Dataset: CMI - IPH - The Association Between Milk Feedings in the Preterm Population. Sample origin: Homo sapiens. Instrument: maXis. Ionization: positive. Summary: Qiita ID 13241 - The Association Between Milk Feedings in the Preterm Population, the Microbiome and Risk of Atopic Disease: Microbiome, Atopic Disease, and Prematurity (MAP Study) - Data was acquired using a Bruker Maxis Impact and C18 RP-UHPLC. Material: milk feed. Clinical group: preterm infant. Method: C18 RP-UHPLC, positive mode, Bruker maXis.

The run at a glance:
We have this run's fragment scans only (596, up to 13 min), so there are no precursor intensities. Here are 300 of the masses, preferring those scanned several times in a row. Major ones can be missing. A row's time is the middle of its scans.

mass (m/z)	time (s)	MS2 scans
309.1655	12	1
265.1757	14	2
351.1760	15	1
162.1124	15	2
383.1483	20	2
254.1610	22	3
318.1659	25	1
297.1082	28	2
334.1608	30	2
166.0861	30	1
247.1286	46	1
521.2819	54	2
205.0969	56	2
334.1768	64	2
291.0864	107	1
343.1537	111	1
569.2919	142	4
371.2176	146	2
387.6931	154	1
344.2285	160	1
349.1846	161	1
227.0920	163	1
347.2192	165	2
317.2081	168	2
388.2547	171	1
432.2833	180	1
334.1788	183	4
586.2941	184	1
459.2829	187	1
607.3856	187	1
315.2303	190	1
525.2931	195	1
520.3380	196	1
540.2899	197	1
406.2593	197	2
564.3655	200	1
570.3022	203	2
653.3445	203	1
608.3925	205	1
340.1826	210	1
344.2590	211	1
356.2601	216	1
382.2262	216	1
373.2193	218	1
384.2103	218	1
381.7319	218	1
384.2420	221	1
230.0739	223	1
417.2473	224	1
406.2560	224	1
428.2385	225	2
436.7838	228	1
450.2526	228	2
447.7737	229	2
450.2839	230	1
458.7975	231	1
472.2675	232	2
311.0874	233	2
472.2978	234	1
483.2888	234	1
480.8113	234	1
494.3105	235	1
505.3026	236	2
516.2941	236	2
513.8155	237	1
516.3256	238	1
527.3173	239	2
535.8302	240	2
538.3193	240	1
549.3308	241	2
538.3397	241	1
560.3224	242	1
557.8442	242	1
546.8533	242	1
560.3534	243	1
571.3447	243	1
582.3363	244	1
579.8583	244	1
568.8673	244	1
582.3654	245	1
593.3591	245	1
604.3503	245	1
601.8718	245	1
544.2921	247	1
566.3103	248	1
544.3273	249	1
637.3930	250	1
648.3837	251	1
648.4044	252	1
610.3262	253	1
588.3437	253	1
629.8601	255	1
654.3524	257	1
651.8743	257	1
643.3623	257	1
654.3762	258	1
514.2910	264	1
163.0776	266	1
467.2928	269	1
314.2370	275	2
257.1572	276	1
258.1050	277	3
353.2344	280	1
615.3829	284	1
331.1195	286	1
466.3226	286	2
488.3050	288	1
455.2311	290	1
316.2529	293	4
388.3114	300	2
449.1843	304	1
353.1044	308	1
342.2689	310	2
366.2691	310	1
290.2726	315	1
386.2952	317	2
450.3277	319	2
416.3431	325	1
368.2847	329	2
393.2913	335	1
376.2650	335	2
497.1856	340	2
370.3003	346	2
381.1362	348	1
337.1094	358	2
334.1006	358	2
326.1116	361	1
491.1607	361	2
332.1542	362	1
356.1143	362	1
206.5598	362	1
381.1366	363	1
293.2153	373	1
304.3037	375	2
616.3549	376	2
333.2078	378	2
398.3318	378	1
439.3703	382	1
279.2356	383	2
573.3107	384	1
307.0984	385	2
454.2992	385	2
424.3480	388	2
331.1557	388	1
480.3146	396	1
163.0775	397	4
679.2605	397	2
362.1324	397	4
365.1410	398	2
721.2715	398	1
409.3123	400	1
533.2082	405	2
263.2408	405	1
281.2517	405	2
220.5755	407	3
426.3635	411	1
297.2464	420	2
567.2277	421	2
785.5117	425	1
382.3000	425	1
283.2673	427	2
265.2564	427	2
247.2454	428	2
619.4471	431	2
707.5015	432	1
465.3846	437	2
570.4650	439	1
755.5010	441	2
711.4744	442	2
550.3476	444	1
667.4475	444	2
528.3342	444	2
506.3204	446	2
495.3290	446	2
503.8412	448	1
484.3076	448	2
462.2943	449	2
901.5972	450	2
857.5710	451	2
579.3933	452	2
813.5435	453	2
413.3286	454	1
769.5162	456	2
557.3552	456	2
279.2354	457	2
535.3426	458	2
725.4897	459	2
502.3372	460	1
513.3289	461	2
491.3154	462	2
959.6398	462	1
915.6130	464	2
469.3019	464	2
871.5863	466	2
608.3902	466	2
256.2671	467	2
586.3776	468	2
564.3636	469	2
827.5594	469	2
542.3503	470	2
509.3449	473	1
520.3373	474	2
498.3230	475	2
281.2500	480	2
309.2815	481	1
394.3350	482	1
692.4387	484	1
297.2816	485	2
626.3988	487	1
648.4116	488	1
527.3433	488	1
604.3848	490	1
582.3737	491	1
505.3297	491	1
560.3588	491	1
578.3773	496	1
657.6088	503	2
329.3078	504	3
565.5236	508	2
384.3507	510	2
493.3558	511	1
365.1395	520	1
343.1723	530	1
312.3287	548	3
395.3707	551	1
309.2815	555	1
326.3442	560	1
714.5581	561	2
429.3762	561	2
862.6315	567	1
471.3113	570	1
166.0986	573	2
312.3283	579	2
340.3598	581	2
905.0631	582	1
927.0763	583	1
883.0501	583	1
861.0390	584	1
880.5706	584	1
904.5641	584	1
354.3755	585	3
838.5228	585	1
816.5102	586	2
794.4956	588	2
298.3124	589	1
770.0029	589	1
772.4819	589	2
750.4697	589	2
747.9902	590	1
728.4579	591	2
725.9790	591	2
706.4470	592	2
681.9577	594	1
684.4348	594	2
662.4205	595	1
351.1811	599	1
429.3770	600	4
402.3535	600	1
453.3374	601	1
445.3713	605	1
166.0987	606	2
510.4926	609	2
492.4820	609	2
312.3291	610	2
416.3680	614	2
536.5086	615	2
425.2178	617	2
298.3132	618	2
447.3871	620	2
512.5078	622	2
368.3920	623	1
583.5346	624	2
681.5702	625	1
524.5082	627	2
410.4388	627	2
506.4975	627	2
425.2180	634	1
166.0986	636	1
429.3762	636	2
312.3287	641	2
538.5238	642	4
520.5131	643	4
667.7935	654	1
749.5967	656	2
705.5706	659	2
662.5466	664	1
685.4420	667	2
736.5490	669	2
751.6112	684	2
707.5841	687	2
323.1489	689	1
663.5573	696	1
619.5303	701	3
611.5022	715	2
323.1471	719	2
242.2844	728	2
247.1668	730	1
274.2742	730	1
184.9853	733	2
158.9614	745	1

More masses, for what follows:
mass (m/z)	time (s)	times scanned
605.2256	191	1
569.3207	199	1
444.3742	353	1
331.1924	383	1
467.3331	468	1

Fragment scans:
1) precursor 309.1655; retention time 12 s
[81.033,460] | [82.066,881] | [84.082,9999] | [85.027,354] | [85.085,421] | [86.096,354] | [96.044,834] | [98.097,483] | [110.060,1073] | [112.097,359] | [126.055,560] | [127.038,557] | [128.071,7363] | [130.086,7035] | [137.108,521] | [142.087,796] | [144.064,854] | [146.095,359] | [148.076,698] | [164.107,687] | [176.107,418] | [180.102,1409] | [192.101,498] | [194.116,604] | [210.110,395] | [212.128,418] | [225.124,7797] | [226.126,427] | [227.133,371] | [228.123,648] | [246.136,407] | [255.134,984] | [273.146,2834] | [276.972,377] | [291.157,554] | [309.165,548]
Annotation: C12H24N2O7, [M+H]+: fructosyl-lysine or an isomer (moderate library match). NC(CCCCNCC(=O)C(O)C(O)C(O)CO)C(=O)O. Belongs to Organic acids and derivatives > Carboxylic acids and derivatives.
Assigned peaks: 81.033 C5H5O+; 82.066 C5H8N+; 84.082 C5H10N+; 85.027 C4H5O2+; 86.096 C5H12N+; 96.044 C5H6NO+; 98.097 C6H12N+; 110.060 C6H8NO+; 126.055 C6H8NO2+; 127.038 C6H7O3+; 128.071 C6H10NO2+; 130.086 C6H12NO2+; 142.087 C7H12NO2+; 148.076 C9H10NO+; 164.107 C10H14NO+; 176.107 C11H14NO+; 180.102 C10H14NO2+; 192.101 C11H14NO2+; 212.128 C11H18NO3+; 225.124 C11H17N2O3+; 228.123 C11H18NO4+; 255.134 C12H19N2O4+ loss of 3 H2O; 273.146 C12H21N2O5+ loss of 2 H2O; 291.157 C12H23N2O6+ loss of H2O; 309.165 C12H25N2O7+ precursor

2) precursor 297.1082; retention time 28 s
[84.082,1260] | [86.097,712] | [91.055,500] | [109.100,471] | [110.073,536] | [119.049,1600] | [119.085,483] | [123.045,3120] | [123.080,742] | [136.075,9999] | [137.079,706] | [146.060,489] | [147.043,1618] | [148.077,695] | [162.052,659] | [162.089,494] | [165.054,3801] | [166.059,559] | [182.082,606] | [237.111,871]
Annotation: Tentatively NC(CC(=O)NC(Cc1ccc(O)cc1)C(=O)O)C(=O)O (C13H16N2O6, [M+H]+). (p = 0.60).
Assigned peaks: 84.082 C5H10N+; 86.097 C5H12N+; 91.055 C7H7+; 109.100 C8H13+; 119.049 C8H7O+; 119.085 C9H11+; 123.045 C7H7O2+; 123.080 C8H11O+; 136.075 C8H10NO+; 146.060 C9H8NO+; 147.043 C4H7N2O4+; 148.077 C9H10NO+; 165.054 C9H9O3+; 182.082 C9H12NO3+
Structure candidates for C13H16N2O6 [M+H]+, most likely first: NC(CC(=O)NC(Cc1ccc(O)cc1)C(=O)O)C(=O)O (60%); Aspartyltyrosine, NC(CC(=O)O)C(=O)NC(Cc1ccc(O)cc1)C(=O)O (12%); NC(CC(=O)OC(=O)C(N)Cc1ccc(O)cc1)C(=O)O (3%); other (25%)

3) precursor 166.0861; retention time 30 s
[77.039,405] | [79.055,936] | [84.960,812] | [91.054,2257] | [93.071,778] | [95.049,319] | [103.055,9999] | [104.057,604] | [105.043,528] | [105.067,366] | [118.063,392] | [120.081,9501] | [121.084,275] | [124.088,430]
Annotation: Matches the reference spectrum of Phenylalanine. Formula C9H11NO2, ion [M+H]+, structure NC(Cc1ccccc1)C(=O)O. (Organic acids and derivatives > Carboxylic acids and derivatives).
Assigned peaks: 79.055 C6H7+ loss of C3H5NO2; 91.054 C7H7+ benzyl/tropylium; 93.071 C7H9+ loss of C2H3NO2; 103.055 C8H7+ loss of CH5NO2; 120.081 C8H10N+ phenylalanine immonium

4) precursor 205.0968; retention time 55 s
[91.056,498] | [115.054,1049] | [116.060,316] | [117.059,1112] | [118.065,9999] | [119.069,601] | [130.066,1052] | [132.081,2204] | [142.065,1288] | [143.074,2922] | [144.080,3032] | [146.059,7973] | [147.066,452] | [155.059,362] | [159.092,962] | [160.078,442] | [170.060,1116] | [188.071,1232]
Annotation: C11H12N2O2, seen as [M+H]+. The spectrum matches Tryptophan, NC(Cc1c[nH]c2ccccc12)C(=O)O (MSI level 2). Stereochemistry is not determined. (Indoles and derivatives).
Assigned peaks: 91.056 C7H7+; 115.054 C9H7+ loss of C2H6N2O2; 118.065 C8H8N+ loss of C3H5NO2; 130.066 C9H8N+ indolylmethyl (quinolinium); 132.081 C9H10N+ loss of C2H3NO2; 142.065 C10H8N+ loss of CH5NO2; 144.080 C10H10N+ loss of CH3NO2; 146.059 C9H8NO+ loss of C2H5NO; 159.092 C10H11N2+ tryptophan immonium; 170.060 C11H8NO+ loss of H2O + NH3; 188.071 C11H10NO2+ loss of NH3

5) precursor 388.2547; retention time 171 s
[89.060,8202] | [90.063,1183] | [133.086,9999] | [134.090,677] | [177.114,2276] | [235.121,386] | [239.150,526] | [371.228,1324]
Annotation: [M+NH4]+ of C16H34O9, probably Octaethylene glycol, OCCOCCOCCOCCOCCOCCOCCOCCO. (p = 0.88). Class: Organooxygen compounds.
Assigned peaks: 89.060 C4H9O2+; 133.086 C6H13O3+; 177.114 C8H17O4+; 239.150 C10H23O6+; 371.228 C16H35O9+ loss of NH3
Structure candidates for C16H34O9 [M+NH4]+, most likely first: Octaethylene glycol, OCCOCCOCCOCCOCCOCCOCCOCCO (88%); other (12%)

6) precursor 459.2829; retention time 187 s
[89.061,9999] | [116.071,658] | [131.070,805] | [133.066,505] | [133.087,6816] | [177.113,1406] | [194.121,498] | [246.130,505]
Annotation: [M+H]+ of C20H42O11, probably decaethylene glycol, OCCOCCOCCOCCOCCOCCOCCOCCOCCOCCO. (p = 0.90). Class: Organooxygen compounds.
Assigned peaks: 89.061 C4H9O2+; 131.070 C6H11O3+; 133.066 C9H9O+; 133.087 C6H13O3+; 177.113 C8H17O4+
Structure candidates for C20H42O11 [M+H]+, most likely first: decaethylene glycol, OCCOCCOCCOCCOCCOCCOCCOCCOCCOCCO (90%); other (10%)

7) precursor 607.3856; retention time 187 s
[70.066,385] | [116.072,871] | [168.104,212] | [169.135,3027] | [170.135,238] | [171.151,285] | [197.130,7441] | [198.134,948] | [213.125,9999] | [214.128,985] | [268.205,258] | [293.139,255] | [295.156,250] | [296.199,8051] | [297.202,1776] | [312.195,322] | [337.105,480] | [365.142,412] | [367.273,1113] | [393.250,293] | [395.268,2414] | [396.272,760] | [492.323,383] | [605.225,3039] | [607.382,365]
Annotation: [M+H]+ of C30H50N6O7; a weak lead is CC(C)C(NC(=O)C1CCCN1)C(=O)NC(C(=O)NC(C(=O)N1CCCC1C(=O)N1CCCC1C(=O)O)C(C)C)C(C)C or something close to it. (p = 0.63). Class: Polypeptides.
Assigned peaks: 116.072 C5H10NO2+; 169.135 C9H17N2O+; 197.130 C10H17N2O2+; 213.125 C10H17N2O3+; 337.105 C15H17N2O7+; 607.382 C30H51N6O7+ precursor

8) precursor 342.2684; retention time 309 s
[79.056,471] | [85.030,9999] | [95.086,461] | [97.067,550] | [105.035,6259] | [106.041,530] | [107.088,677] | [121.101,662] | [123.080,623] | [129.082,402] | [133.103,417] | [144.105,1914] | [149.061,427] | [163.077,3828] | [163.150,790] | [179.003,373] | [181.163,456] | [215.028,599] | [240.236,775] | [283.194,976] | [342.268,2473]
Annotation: A weak lead: CAR 12:1, C19H36NO4, [M]+. (p = 0.62).
Assigned peaks: 79.056 C6H7+; 85.030 C4H5O2+; 95.086 C7H11+; 97.067 C6H9O+; 105.035 C7H5O+; 107.088 C8H11+; 121.101 C9H13+; 123.080 C8H11O+; 133.103 C10H13+; 149.061 C9H9O2+; 163.077 C10H11O2+; 163.150 C12H19+; 240.236 C15H30NO+; 283.194 C16H27O4+ loss of C3H9N; 342.268 C19H36NO4+ precursor

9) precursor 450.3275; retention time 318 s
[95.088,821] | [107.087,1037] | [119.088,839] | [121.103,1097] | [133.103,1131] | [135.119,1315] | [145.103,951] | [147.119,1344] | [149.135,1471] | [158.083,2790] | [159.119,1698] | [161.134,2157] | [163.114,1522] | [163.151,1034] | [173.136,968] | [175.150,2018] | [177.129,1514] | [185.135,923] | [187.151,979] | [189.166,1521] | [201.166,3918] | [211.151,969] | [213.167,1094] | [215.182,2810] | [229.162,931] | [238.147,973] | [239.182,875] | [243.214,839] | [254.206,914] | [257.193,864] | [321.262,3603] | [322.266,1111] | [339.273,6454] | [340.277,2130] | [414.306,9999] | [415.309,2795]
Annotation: [M+H]+ of C26H43NO5, probably Glycoursodeoxycholic acid, CC(CCC(=O)NCC(=O)O)C1CCC2C3C(O)CC4CC(O)CCC4(C)C3CCC12C. (p = 0.84). Class: Steroids and steroid derivatives.
Assigned peaks: 95.088 C7H11+; 107.087 C8H11+; 119.088 C9H11+; 121.103 C9H13+; 133.103 C10H13+; 135.119 C10H15+; 145.103 C11H13+; 147.119 C11H15+; 149.135 C11H17+; 158.083 C7H12NO3+; 159.119 C12H15+; 161.134 C12H17+; 163.114 C11H15O+; 163.151 C12H19+; 175.150 C13H19+; 177.129 C12H17O+; 185.135 C14H17+; 187.151 C14H19+; 189.166 C14H21+; 201.166 C15H21+; 211.151 C16H19+; 213.167 C16H21+; 215.182 C16H23+; 229.162 C16H21O+; 238.147 C13H20NO3+; 239.182 C18H23+; 243.214 C18H27+; 257.193 C18H25O+; 339.273 C24H35O+; 414.306 C26H40NO3+ loss of 2 H2O
Structure candidates for C26H43NO5 [M+H]+, most likely first: Glycoursodeoxycholic acid, CC(CCC(=O)NCC(=O)O)C1CCC2C3C(O)CC4CC(O)CCC4(C)C3CCC12C (84%); glycodeoxycholic acid, CC(CCC(=O)NCC(=O)O)C1CCC2C3CCC4CC(O)CCC4(C)C3CC(O)C12C (3%); other (13%)

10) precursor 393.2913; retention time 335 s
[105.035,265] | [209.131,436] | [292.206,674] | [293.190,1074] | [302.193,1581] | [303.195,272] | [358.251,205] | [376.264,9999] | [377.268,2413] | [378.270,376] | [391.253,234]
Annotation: Tentatively CC(C)(C)C(=O)Nc1cc(NC(=O)C(C)(C)C)cc(NC(=O)C(C)(C)C)c1 (C21H33N3O3, [M+NH4]+). (p = 0.66). Class: Benzene and substituted derivatives.
Assigned peaks: 209.131 C11H17N2O2+; 292.206 C16H26N3O2+; 376.264 C21H34N3O3+ loss of NH3
Structure candidates for C21H33N3O3 [M+NH4]+, most likely first: CC(C)(C)C(=O)Nc1cc(NC(=O)C(C)(C)C)cc(NC(=O)C(C)(C)C)c1 (66%); N-[3,5-bis(2-methylbutanoylamino)phenyl]-2-methylbutanamide, CCC(C)C(=O)Nc1cc(NC(=O)C(C)CC)cc(NC(=O)C(C)CC)c1 (5%); other (29%)

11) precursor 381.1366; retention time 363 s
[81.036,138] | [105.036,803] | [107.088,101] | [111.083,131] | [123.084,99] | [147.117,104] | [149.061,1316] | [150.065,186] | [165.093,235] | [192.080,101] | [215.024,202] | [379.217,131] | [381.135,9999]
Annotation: [M+Na]+ of C20H22O6, probably Triethylene glycol dibenzoate, O=C(OCCOCCOCCOC(=O)c1ccccc1)c1ccccc1. (p = 0.83). Class: Benzene and substituted derivatives. A better scan would help confirm this.
Assigned peaks: 111.083 C7H11O+; 149.061 C9H9O2+; 165.093 C10H13O2+; 381.135 C20H22NaO6+ precursor
Structure candidates for C20H22O6 [M+Na]+, most likely first: Triethylene glycol dibenzoate, O=C(OCCOCCOCCOC(=O)c1ccccc1)c1ccccc1 (83%); other (17%)

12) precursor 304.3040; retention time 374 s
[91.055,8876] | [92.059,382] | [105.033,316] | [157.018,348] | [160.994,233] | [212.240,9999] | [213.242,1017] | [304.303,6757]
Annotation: Benzododecinium, CCCCCCCCCCCC[N+](C)(C)Cc1ccccc1 or a close isomer (C21H38N, [M]+). (p = 0.96). Class: Benzene and substituted derivatives.
Assigned peaks: 91.055 C7H7+; 212.240 C14H30N+ loss of C7H8; 304.303 C21H38N+ precursor

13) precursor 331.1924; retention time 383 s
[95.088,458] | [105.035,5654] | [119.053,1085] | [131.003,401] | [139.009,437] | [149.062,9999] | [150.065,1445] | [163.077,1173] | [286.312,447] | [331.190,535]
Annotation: Tentatively 2-(2-heptoxyethoxy)ethyl benzoate, CCCCCCCOCCOCCOC(=O)c1ccccc1 (C18H28O4, [M+Na]+). (p = 0.58).
Assigned peaks: 95.088 C7H11+; 105.035 C7H5O+; 149.062 C9H9O2+; 163.077 C10H11O2+; 331.190 C18H28NaO4+ precursor
Structure candidates for C18H28O4 [M+Na]+, most likely first: 2-(2-heptoxyethoxy)ethyl benzoate, CCCCCCCOCCOCCOC(=O)c1ccccc1 (58%); other (42%)

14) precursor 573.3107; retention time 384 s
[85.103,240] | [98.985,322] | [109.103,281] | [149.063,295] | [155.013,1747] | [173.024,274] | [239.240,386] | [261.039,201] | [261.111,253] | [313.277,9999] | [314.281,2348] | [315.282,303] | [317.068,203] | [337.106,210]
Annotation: Probably LPI 16:0, C25H49O12P, as [M+H]+. (p = 0.88).
Assigned peaks: 313.277 C19H37O3+

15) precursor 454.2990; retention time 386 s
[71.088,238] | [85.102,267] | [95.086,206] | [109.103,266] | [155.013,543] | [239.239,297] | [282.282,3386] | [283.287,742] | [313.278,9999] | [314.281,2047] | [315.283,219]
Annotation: Probably LPE 16:0, C21H44NO7P, as [M+H]+. (p = 0.84).
Assigned peaks: 282.282 C18H36NO+; 313.278 C19H37O3+

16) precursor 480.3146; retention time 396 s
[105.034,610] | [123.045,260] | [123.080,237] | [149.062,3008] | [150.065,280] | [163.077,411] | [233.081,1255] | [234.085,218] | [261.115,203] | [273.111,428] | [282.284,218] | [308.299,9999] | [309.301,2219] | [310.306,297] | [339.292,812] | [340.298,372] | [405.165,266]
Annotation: Probably LPE 18:1, C23H46NO7P, as [M+H]+. A better scan would help confirm this. (p = 0.79).
Assigned peaks: 105.034 C7H5O+; 149.062 C9H9O2+; 163.077 C10H11O2+; 273.111 C9H22O7P+; 308.299 C20H38NO+; 339.292 C21H39O3+

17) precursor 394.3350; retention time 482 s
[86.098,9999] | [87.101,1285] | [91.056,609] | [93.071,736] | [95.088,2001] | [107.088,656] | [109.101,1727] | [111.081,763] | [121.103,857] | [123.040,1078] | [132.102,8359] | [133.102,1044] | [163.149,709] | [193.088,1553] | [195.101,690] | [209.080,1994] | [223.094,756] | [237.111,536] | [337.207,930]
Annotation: Probably FA 18:2 amide of leucine, C24H43NO3, as [M+H]+. (p = 0.82).
Assigned peaks: 86.098 C5H12N+; 91.056 C7H7+; 93.071 C7H9+; 95.088 C7H11+; 109.101 C8H13+; 111.081 C7H11O+; 121.103 C9H13+; 132.102 C6H14NO2+; 133.102 C10H13+; 163.149 C12H19+; 193.088 C11H13O3+; 195.101 C11H15O3+

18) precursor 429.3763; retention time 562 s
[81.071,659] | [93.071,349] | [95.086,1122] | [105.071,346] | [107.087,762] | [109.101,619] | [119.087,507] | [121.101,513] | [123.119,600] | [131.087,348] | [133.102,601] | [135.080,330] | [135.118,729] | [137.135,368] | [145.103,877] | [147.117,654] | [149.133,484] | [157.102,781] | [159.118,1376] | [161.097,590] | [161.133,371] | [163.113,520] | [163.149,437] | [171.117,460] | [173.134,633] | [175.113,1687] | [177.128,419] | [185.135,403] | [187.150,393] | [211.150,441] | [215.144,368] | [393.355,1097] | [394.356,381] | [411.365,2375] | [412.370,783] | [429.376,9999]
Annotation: [M+H]+ of C29H48O2; a weak lead is CCC(CCC(C)C1CCC2C3C(=O)C=C4CC(O)CCC4(C)C3CCC12C)C(C)C or something close to it. (p = 0.51). Class: Steroids and steroid derivatives.
Assigned peaks: 81.071 C6H9+; 93.071 C7H9+; 95.086 C7H11+; 105.071 C8H9+; 107.087 C8H11+; 109.101 C8H13+; 119.087 C9H11+; 121.101 C9H13+; 123.119 C9H15+; 131.087 C10H11+; 133.102 C10H13+; 135.080 C9H11O+; 135.118 C10H15+; 145.103 C11H13+; 147.117 C11H15+; 149.133 C11H17+; 157.102 C12H13+; 159.118 C12H15+; 161.097 C11H13O+; 161.133 C12H17+; 163.113 C11H15O+; 163.149 C12H19+; 171.117 C13H15+; 173.134 C13H17+; 175.113 C12H15O+; 177.128 C12H17O+; 185.135 C14H17+; 187.150 C14H19+; 211.150 C16H19+; 215.144 C15H19O+; 393.355 C29H45+ loss of 2 H2O; 411.365 C29H47O+ loss of H2O; 429.376 C29H49O2+ precursor
Structure candidates for C29H48O2 [M+H]+, most likely first: CCC(CCC(C)C1CCC2C3C(=O)C=C4CC(O)CCC4(C)C3CCC12C)C(C)C (24%); 6alpha-hydroxystigmast-4-en-3-one, CCC(CCC(C)C1CCC2C3CC(O)C4=CC(=O)CCC4(C)C3CCC12C)C(C)C (10%); CCC(CCC(C)C1CCC2C3C(C=O)=C4CC(O)CCC4(C)C3CCC12C)C(C)C (5%); other (61%)

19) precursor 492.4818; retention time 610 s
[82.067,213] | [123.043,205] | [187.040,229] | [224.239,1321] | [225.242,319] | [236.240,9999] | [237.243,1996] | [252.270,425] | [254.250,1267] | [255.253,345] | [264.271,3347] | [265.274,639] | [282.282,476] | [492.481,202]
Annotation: Lipid: Cer 32:1;O2 (C32H63NO3, [M+H-H2O]+).
Assigned peaks: 224.239 C15H30N+; 236.240 C16H30N+; 252.270 C17H34N+; 254.250 C16H32NO+; 264.271 C18H34N+; 282.282 C18H36NO+; 492.481 C32H62NO2+ precursor

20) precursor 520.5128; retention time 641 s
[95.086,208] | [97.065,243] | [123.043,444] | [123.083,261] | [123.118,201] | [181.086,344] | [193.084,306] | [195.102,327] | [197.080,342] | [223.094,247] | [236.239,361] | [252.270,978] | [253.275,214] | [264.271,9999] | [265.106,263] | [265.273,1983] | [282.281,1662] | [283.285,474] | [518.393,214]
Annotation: The fragments point to ceramide: Cer 18:1;O2/16:0, C34H67NO3, [M+H-H2O]+.
Assigned peaks: 252.270 C17H34N+; 264.271 C18H34N+; 282.281 C18H36NO+

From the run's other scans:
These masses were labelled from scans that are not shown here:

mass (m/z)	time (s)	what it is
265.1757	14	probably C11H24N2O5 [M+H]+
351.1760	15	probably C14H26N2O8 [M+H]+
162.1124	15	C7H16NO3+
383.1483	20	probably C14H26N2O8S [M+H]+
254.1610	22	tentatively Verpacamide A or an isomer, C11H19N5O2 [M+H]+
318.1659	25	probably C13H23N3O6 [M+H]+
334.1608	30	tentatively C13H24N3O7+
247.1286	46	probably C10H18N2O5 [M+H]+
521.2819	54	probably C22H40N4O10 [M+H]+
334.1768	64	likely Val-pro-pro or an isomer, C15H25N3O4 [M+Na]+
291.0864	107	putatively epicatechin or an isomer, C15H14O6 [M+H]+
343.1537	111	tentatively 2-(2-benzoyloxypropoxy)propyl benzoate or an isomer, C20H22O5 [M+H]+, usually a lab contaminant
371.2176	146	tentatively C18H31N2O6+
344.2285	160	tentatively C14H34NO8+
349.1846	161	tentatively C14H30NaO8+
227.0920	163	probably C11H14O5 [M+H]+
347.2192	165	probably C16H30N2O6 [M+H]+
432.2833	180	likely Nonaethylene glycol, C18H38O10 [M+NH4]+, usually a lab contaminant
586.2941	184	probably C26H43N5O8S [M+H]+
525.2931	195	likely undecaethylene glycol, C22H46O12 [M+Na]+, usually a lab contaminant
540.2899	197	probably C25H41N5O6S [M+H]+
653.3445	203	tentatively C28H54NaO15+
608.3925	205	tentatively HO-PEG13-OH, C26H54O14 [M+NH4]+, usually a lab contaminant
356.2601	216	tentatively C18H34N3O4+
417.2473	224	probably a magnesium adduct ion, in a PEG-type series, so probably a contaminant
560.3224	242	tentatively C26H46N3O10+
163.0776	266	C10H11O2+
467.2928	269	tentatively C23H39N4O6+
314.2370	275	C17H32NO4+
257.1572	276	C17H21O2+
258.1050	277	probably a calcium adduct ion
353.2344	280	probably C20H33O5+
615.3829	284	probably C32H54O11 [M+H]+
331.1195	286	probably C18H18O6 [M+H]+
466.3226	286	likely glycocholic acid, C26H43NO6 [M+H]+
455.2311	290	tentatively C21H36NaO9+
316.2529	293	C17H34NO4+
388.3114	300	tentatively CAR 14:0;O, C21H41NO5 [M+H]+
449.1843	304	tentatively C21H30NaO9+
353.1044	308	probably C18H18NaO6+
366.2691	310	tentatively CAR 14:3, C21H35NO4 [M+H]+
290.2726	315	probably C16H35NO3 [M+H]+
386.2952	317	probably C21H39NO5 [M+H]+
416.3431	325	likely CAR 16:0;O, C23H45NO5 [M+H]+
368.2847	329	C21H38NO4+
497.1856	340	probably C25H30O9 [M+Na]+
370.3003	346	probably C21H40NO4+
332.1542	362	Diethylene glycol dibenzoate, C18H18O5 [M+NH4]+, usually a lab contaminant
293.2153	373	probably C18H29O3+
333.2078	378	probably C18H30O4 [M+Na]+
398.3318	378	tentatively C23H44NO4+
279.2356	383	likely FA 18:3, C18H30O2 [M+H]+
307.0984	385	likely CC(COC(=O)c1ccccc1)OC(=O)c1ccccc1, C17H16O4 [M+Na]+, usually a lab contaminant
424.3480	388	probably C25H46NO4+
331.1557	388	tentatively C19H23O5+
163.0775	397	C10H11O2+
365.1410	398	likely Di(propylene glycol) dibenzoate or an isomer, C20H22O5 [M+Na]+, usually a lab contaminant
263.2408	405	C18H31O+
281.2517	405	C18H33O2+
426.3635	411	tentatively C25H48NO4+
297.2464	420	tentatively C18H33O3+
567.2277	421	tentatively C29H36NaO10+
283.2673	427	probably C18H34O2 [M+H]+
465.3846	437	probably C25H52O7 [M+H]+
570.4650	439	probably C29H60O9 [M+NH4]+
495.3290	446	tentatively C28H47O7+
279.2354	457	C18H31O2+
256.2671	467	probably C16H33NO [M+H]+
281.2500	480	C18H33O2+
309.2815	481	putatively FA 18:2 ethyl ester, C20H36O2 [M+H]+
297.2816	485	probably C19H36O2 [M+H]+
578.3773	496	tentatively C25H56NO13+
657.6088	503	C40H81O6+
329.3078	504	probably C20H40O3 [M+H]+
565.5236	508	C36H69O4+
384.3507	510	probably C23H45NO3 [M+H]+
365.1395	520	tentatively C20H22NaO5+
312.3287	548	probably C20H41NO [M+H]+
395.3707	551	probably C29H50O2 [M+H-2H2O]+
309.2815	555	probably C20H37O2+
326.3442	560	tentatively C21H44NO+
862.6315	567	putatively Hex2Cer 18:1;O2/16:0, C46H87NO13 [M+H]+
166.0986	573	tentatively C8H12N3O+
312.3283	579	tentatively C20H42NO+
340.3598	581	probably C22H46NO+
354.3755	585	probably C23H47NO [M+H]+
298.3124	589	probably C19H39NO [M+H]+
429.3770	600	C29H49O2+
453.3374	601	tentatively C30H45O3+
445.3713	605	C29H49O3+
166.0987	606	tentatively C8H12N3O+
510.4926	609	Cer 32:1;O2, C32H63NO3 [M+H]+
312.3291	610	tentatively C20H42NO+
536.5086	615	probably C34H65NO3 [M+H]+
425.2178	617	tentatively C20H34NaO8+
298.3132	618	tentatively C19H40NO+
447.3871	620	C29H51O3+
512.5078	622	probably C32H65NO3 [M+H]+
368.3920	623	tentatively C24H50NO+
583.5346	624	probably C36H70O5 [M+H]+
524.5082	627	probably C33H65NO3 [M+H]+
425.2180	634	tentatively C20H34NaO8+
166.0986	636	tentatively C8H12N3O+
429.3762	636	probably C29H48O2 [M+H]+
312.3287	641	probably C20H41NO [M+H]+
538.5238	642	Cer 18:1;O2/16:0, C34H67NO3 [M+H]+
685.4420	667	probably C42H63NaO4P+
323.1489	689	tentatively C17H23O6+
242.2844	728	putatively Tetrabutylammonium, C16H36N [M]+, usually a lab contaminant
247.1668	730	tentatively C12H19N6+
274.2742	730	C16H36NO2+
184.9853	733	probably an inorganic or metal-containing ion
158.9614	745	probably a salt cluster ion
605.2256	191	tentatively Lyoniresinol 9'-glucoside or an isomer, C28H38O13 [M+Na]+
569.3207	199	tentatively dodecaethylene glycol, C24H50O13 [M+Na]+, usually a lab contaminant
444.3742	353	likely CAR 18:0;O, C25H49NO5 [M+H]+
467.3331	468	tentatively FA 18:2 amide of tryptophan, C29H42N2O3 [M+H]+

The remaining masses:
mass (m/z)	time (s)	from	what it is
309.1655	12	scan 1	tentatively fructosyl-lysine or an isomer, C12H24N2O7 [M+H]+
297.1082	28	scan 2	tentatively NC(CC(=O)NC(Cc1ccc(O)cc1)C(=O)O)C(=O)O, C13H16N2O6 [M+H]+
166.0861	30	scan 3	putatively Phenylalanine, C9H11NO2 [M+H]+
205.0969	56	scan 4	putatively Tryptophan, C11H12N2O2 [M+H]+
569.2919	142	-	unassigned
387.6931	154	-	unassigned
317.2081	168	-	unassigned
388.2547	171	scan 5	likely Octaethylene glycol, C16H34O9 [M+NH4]+, usually a lab contaminant
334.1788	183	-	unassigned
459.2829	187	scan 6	likely decaethylene glycol, C20H42O11 [M+H]+, usually a lab contaminant
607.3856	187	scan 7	tentatively CC(C)C(NC(=O)C1CCCN1)C(=O)NC(C(=O)NC(C(=O)N1CCCC1C(=O)N1CCCC1C(=O)O)C(C)C)C(C)C or an isomer, C30H50N6O7 [M+H]+
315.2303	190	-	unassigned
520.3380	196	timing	probably [M+NH4]+ of the molecule that gives 525.2931 (likely undecaethylene glycol), usually a lab contaminant
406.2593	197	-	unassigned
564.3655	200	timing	probably [M+NH4]+ of the molecule that gives 569.3207 (tentatively dodecaethylene glycol), usually a lab contaminant
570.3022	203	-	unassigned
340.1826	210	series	probably an ethoxylated polymer, in a series 44.026 Da apart in neutral mass
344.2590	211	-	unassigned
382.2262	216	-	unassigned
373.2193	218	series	probably an ethoxylated polymer, in a series 44.026 Da apart in neutral mass
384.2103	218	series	probably an ethoxylated polymer, in a series 44.026 Da apart in neutral mass
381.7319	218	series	probably an ethoxylated polymer, in a series 44.026 Da apart in neutral mass
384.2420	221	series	probably an ethoxylated polymer, in a series 44.026 Da apart in neutral mass
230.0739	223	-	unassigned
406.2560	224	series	probably an ethoxylated polymer, in a series 44.026 Da apart in neutral mass
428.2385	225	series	probably an ethoxylated polymer, in a series 44.026 Da apart in neutral mass
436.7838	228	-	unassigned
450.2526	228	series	probably an ethoxylated polymer, in a series 44.026 Da apart in neutral mass
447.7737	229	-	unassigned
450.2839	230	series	probably an ethoxylated polymer, in a series 44.026 Da apart in neutral mass
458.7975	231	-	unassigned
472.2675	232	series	probably an ethoxylated polymer, in a series 44.026 Da apart in neutral mass
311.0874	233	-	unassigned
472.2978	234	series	probably an ethoxylated polymer, in a series 44.026 Da apart in neutral mass
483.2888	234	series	probably an ethoxylated polymer, in a series 44.026 Da apart in neutral mass
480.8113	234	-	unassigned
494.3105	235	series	probably an ethoxylated polymer, in a series 44.026 Da apart in neutral mass
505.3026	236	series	probably an ethoxylated polymer, in a series 44.026 Da apart in neutral mass
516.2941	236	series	probably an ethoxylated polymer, in a series 44.026 Da apart in neutral mass
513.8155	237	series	probably an ethoxylated polymer, in a series 44.026 Da apart in neutral mass
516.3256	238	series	probably an ethoxylated polymer, in a series 44.026 Da apart in neutral mass
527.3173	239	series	probably an ethoxylated polymer, in a series 44.026 Da apart in neutral mass
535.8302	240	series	probably an ethoxylated polymer, in a series 44.026 Da apart in neutral mass
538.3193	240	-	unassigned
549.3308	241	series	probably an ethoxylated polymer, in a series 44.026 Da apart in neutral mass
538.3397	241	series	probably an ethoxylated polymer, in a series 44.026 Da apart in neutral mass
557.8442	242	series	probably an ethoxylated polymer, in a series 44.026 Da apart in neutral mass
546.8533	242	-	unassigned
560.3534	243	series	probably an ethoxylated polymer, in a series 44.026 Da apart in neutral mass
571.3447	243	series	probably an ethoxylated polymer, in a series 44.026 Da apart in neutral mass
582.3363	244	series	probably an ethoxylated polymer, in a series 44.026 Da apart in neutral mass
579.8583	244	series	probably an ethoxylated polymer, in a series 44.026 Da apart in neutral mass
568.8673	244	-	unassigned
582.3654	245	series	probably an ethoxylated polymer, in a series 44.026 Da apart in neutral mass
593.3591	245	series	probably an ethoxylated polymer, in a series 44.026 Da apart in neutral mass
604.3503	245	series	probably an ethoxylated polymer, in a series 44.026 Da apart in neutral mass
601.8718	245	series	probably an ethoxylated polymer, in a series 44.026 Da apart in neutral mass
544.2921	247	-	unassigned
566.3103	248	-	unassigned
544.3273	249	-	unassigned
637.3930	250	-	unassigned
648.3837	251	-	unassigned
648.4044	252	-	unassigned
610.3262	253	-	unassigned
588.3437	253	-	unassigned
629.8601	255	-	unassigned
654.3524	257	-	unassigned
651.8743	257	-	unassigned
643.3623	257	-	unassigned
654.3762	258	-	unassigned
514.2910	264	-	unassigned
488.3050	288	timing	probably [M+Na]+ of the molecule that gives 466.3226 (likely glycocholic acid)
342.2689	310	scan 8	tentatively CAR 12:1, C19H36NO4 [M]+
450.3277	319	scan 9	likely Glycoursodeoxycholic acid, C26H43NO5 [M+H]+
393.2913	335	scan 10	tentatively CC(C)(C)C(=O)Nc1cc(NC(=O)C(C)(C)C)cc(NC(=O)C(C)(C)C)c1, C21H33N3O3 [M+NH4]+, usually a lab contaminant
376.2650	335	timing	probably [M+H]+ of the molecule that gives 393.2913 (C21H33N3O3), usually a lab contaminant
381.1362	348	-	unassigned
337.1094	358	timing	probably [M+Na]+ of the molecule that gives 332.1542 (Diethylene glycol dibenzoate), usually a lab contaminant
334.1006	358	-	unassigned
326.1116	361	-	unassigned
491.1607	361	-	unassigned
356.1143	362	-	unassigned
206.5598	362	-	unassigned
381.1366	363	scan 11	likely Triethylene glycol dibenzoate, C20H22O6 [M+Na]+, usually a lab contaminant
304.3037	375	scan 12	Benzododecinium or an isomer, C21H38N [M]+, usually a lab contaminant
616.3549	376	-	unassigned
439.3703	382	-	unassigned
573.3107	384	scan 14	likely LPI 16:0, C25H49O12P [M+H]+
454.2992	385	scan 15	likely LPE 16:0, C21H44NO7P [M+H]+
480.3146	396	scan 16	likely LPE 18:1, C23H46NO7P [M+H]+
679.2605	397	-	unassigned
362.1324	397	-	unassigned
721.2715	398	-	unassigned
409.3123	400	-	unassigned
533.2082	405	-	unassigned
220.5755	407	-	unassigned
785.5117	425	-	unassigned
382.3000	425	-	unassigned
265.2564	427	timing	probably [M+H-H2O]+ of the molecule that gives 283.2673 (C18H34O2)
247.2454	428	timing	probably [M+H-2H2O]+ of the molecule that gives 283.2673 (C18H34O2)
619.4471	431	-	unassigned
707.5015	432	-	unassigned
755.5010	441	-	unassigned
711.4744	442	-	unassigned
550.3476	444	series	probably an ethoxylated polymer, in a series 44.026 Da apart in neutral mass
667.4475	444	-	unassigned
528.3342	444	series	probably an ethoxylated polymer, in a series 44.026 Da apart in neutral mass
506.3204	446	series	probably an ethoxylated polymer, in a series 44.026 Da apart in neutral mass
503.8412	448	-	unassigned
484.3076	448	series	probably an ethoxylated polymer, in a series 44.026 Da apart in neutral mass
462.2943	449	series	probably an ethoxylated polymer, in a series 44.026 Da apart in neutral mass
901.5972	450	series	probably an ethoxylated polymer, in a series 44.026 Da apart in neutral mass
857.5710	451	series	probably an ethoxylated polymer, in a series 44.026 Da apart in neutral mass
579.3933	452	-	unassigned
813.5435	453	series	probably an ethoxylated polymer, in a series 44.026 Da apart in neutral mass
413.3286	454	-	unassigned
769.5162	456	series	probably an ethoxylated polymer, in a series 44.026 Da apart in neutral mass
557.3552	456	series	probably an ethoxylated polymer, in a series 44.026 Da apart in neutral mass
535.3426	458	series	probably an ethoxylated polymer, in a series 44.026 Da apart in neutral mass
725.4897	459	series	probably an ethoxylated polymer, in a series 44.026 Da apart in neutral mass
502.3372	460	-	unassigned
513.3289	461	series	probably an ethoxylated polymer, in a series 44.026 Da apart in neutral mass
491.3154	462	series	probably an ethoxylated polymer, in a series 44.026 Da apart in neutral mass
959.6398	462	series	probably an ethoxylated polymer, in a series 44.026 Da apart in neutral mass
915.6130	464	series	probably an ethoxylated polymer, in a series 44.026 Da apart in neutral mass
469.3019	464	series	probably an ethoxylated polymer, in a series 44.026 Da apart in neutral mass
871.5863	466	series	probably an ethoxylated polymer, in a series 44.026 Da apart in neutral mass
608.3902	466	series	probably an ethoxylated polymer, in a series 44.026 Da apart in neutral mass
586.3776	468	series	probably an ethoxylated polymer, in a series 44.026 Da apart in neutral mass
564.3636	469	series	probably an ethoxylated polymer, in a series 44.026 Da apart in neutral mass
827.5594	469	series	probably an ethoxylated polymer, in a series 44.026 Da apart in neutral mass
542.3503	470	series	probably an ethoxylated polymer, in a series 44.026 Da apart in neutral mass
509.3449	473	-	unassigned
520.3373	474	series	probably an ethoxylated polymer, in a series 44.026 Da apart in neutral mass
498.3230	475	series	probably an ethoxylated polymer, in a series 44.026 Da apart in neutral mass
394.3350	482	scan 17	likely FA 18:2 amide of leucine, C24H43NO3 [M+H]+
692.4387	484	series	probably an ethoxylated polymer, in a series 44.026 Da apart in neutral mass
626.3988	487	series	probably an ethoxylated polymer, in a series 44.026 Da apart in neutral mass
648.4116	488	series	probably an ethoxylated polymer, in a series 44.026 Da apart in neutral mass
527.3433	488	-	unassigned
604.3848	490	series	probably an ethoxylated polymer, in a series 44.026 Da apart in neutral mass
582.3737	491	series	probably an ethoxylated polymer, in a series 44.026 Da apart in neutral mass
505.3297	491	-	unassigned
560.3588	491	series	probably an ethoxylated polymer, in a series 44.026 Da apart in neutral mass
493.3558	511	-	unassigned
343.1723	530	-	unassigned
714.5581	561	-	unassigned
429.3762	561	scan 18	tentatively CCC(CCC(C)C1CCC2C3C(=O)C=C4CC(O)CCC4(C)C3CCC12C)C(C)C or an isomer, C29H48O2 [M+H]+
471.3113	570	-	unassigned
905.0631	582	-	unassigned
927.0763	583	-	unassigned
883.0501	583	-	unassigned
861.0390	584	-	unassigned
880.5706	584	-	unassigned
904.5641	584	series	probably an ethoxylated polymer, in a series 44.026 Da apart in neutral mass
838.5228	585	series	probably an ethoxylated polymer, in a series 44.026 Da apart in neutral mass
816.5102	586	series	probably an ethoxylated polymer, in a series 44.026 Da apart in neutral mass
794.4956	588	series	probably an ethoxylated polymer, in a series 44.026 Da apart in neutral mass
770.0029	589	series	probably an ethoxylated polymer, in a series 44.026 Da apart in neutral mass
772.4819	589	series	probably an ethoxylated polymer, in a series 44.026 Da apart in neutral mass
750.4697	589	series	probably an ethoxylated polymer, in a series 44.026 Da apart in neutral mass
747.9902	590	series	probably an ethoxylated polymer, in a series 44.026 Da apart in neutral mass
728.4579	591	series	probably an ethoxylated polymer, in a series 44.026 Da apart in neutral mass
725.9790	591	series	probably an ethoxylated polymer, in a series 44.026 Da apart in neutral mass
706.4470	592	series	probably an ethoxylated polymer, in a series 44.026 Da apart in neutral mass
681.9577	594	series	probably an ethoxylated polymer, in a series 44.026 Da apart in neutral mass
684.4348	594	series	probably an ethoxylated polymer, in a series 44.026 Da apart in neutral mass
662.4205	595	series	probably an ethoxylated polymer, in a series 44.026 Da apart in neutral mass
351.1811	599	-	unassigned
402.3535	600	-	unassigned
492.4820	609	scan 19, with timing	probably [M+H-H2O]+ of the molecule that gives 510.4926 (Cer 32:1;O2)
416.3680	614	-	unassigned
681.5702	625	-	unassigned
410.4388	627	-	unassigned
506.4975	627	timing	probably [M+H-H2O]+ of the molecule that gives 524.5082 (C33H65NO3)
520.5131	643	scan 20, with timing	probably [M+H-H2O]+ of the molecule that gives 538.5238 (Cer 18:1;O2/16:0)
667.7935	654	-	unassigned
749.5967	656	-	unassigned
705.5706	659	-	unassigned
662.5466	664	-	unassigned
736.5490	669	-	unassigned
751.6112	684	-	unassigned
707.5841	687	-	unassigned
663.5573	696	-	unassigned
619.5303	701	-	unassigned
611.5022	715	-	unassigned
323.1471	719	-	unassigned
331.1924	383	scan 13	tentatively 2-(2-heptoxyethoxy)ethyl benzoate, C18H28O4 [M+Na]+, usually a lab contaminant

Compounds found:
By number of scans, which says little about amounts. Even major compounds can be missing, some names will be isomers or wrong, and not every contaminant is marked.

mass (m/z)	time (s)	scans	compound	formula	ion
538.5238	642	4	Cer 18:1;O2/16:0	C34H67NO3	[M+H]+
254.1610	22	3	tentatively Verpacamide A or an isomer	C11H19N5O2	[M+H]+
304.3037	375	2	Benzododecinium or an isomer, usually a lab contaminant	C21H38N	[M]+
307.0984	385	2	likely CC(COC(=O)c1ccccc1)OC(=O)c1ccccc1, usually a lab contaminant	C17H16O4	[M+Na]+
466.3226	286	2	likely glycocholic acid	C26H43NO6	[M+H]+
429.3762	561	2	tentatively CCC(CCC(C)C1CCC2C3C(=O)C=C4CC(O)CCC4(C)C3CCC12C)C(C)C or an isomer	C29H48O2	[M+H]+
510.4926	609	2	Cer 32:1;O2	C32H63NO3	[M+H]+
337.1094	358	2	Diethylene glycol dibenzoate, usually a lab contaminant	C18H18O5	probably [M+Na]+
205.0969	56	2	putatively Tryptophan	C11H12N2O2	[M+H]+
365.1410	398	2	likely Di(propylene glycol) dibenzoate or an isomer, usually a lab contaminant	C20H22O5	[M+Na]+
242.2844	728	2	putatively Tetrabutylammonium, usually a lab contaminant	C16H36N	[M]+
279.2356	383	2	likely FA 18:3	C18H30O2	[M+H]+
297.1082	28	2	tentatively NC(CC(=O)NC(Cc1ccc(O)cc1)C(=O)O)C(=O)O	C13H16N2O6	[M+H]+
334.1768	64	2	likely Val-pro-pro or an isomer	C15H25N3O4	[M+Na]+
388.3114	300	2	tentatively CAR 14:0;O	C21H41NO5	[M+H]+
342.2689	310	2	tentatively CAR 12:1	C19H36NO4	[M]+
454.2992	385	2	likely LPE 16:0	C21H44NO7P	[M+H]+
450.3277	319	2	likely Glycoursodeoxycholic acid	C26H43NO5	[M+H]+
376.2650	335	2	tentatively CC(C)(C)C(=O)Nc1cc(NC(=O)C(C)(C)C)cc(NC(=O)C(C)(C)C)c1, usually a lab contaminant	C21H33N3O3	probably [M+H]+
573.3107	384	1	likely LPI 16:0	C25H49O12P	[M+H]+
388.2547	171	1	likely Octaethylene glycol, usually a lab contaminant	C16H34O9	[M+NH4]+
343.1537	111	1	tentatively 2-(2-benzoyloxypropoxy)propyl benzoate or an isomer, usually a lab contaminant	C20H22O5	[M+H]+
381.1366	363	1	likely Triethylene glycol dibenzoate, usually a lab contaminant	C20H22O6	[M+Na]+
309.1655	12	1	tentatively fructosyl-lysine or an isomer	C12H24N2O7	[M+H]+
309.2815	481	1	putatively FA 18:2 ethyl ester	C20H36O2	[M+H]+
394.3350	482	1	likely FA 18:2 amide of leucine	C24H43NO3	[M+H]+
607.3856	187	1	tentatively CC(C)C(NC(=O)C1CCCN1)C(=O)NC(C(=O)NC(C(=O)N1CCCC1C(=O)N1CCCC1C(=O)O)C(C)C)C(C)C or an isomer	C30H50N6O7	[M+H]+
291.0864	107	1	putatively epicatechin or an isomer	C15H14O6	[M+H]+
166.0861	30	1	putatively Phenylalanine	C9H11NO2	[M+H]+
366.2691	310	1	tentatively CAR 14:3	C21H35NO4	[M+H]+
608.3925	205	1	tentatively HO-PEG13-OH, usually a lab contaminant	C26H54O14	[M+NH4]+
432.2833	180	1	likely Nonaethylene glycol, usually a lab contaminant	C18H38O10	[M+NH4]+
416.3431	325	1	likely CAR 16:0;O	C23H45NO5	[M+H]+
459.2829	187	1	likely decaethylene glycol, usually a lab contaminant	C20H42O11	[M+H]+
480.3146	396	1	likely LPE 18:1	C23H46NO7P	[M+H]+
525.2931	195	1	likely undecaethylene glycol, usually a lab contaminant	C22H46O12	[M+Na]+
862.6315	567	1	putatively Hex2Cer 18:1;O2/16:0	C46H87NO13	[M+H]+
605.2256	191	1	tentatively Lyoniresinol 9'-glucoside or an isomer	C28H38O13	[M+Na]+
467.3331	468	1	tentatively FA 18:2 amide of tryptophan	C29H42N2O3	[M+H]+
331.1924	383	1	tentatively 2-(2-heptoxyethoxy)ethyl benzoate, usually a lab contaminant	C18H28O4	[M+Na]+
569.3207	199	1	tentatively dodecaethylene glycol, usually a lab contaminant	C24H50O13	[M+Na]+
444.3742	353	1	likely CAR 18:0;O	C25H49NO5	[M+H]+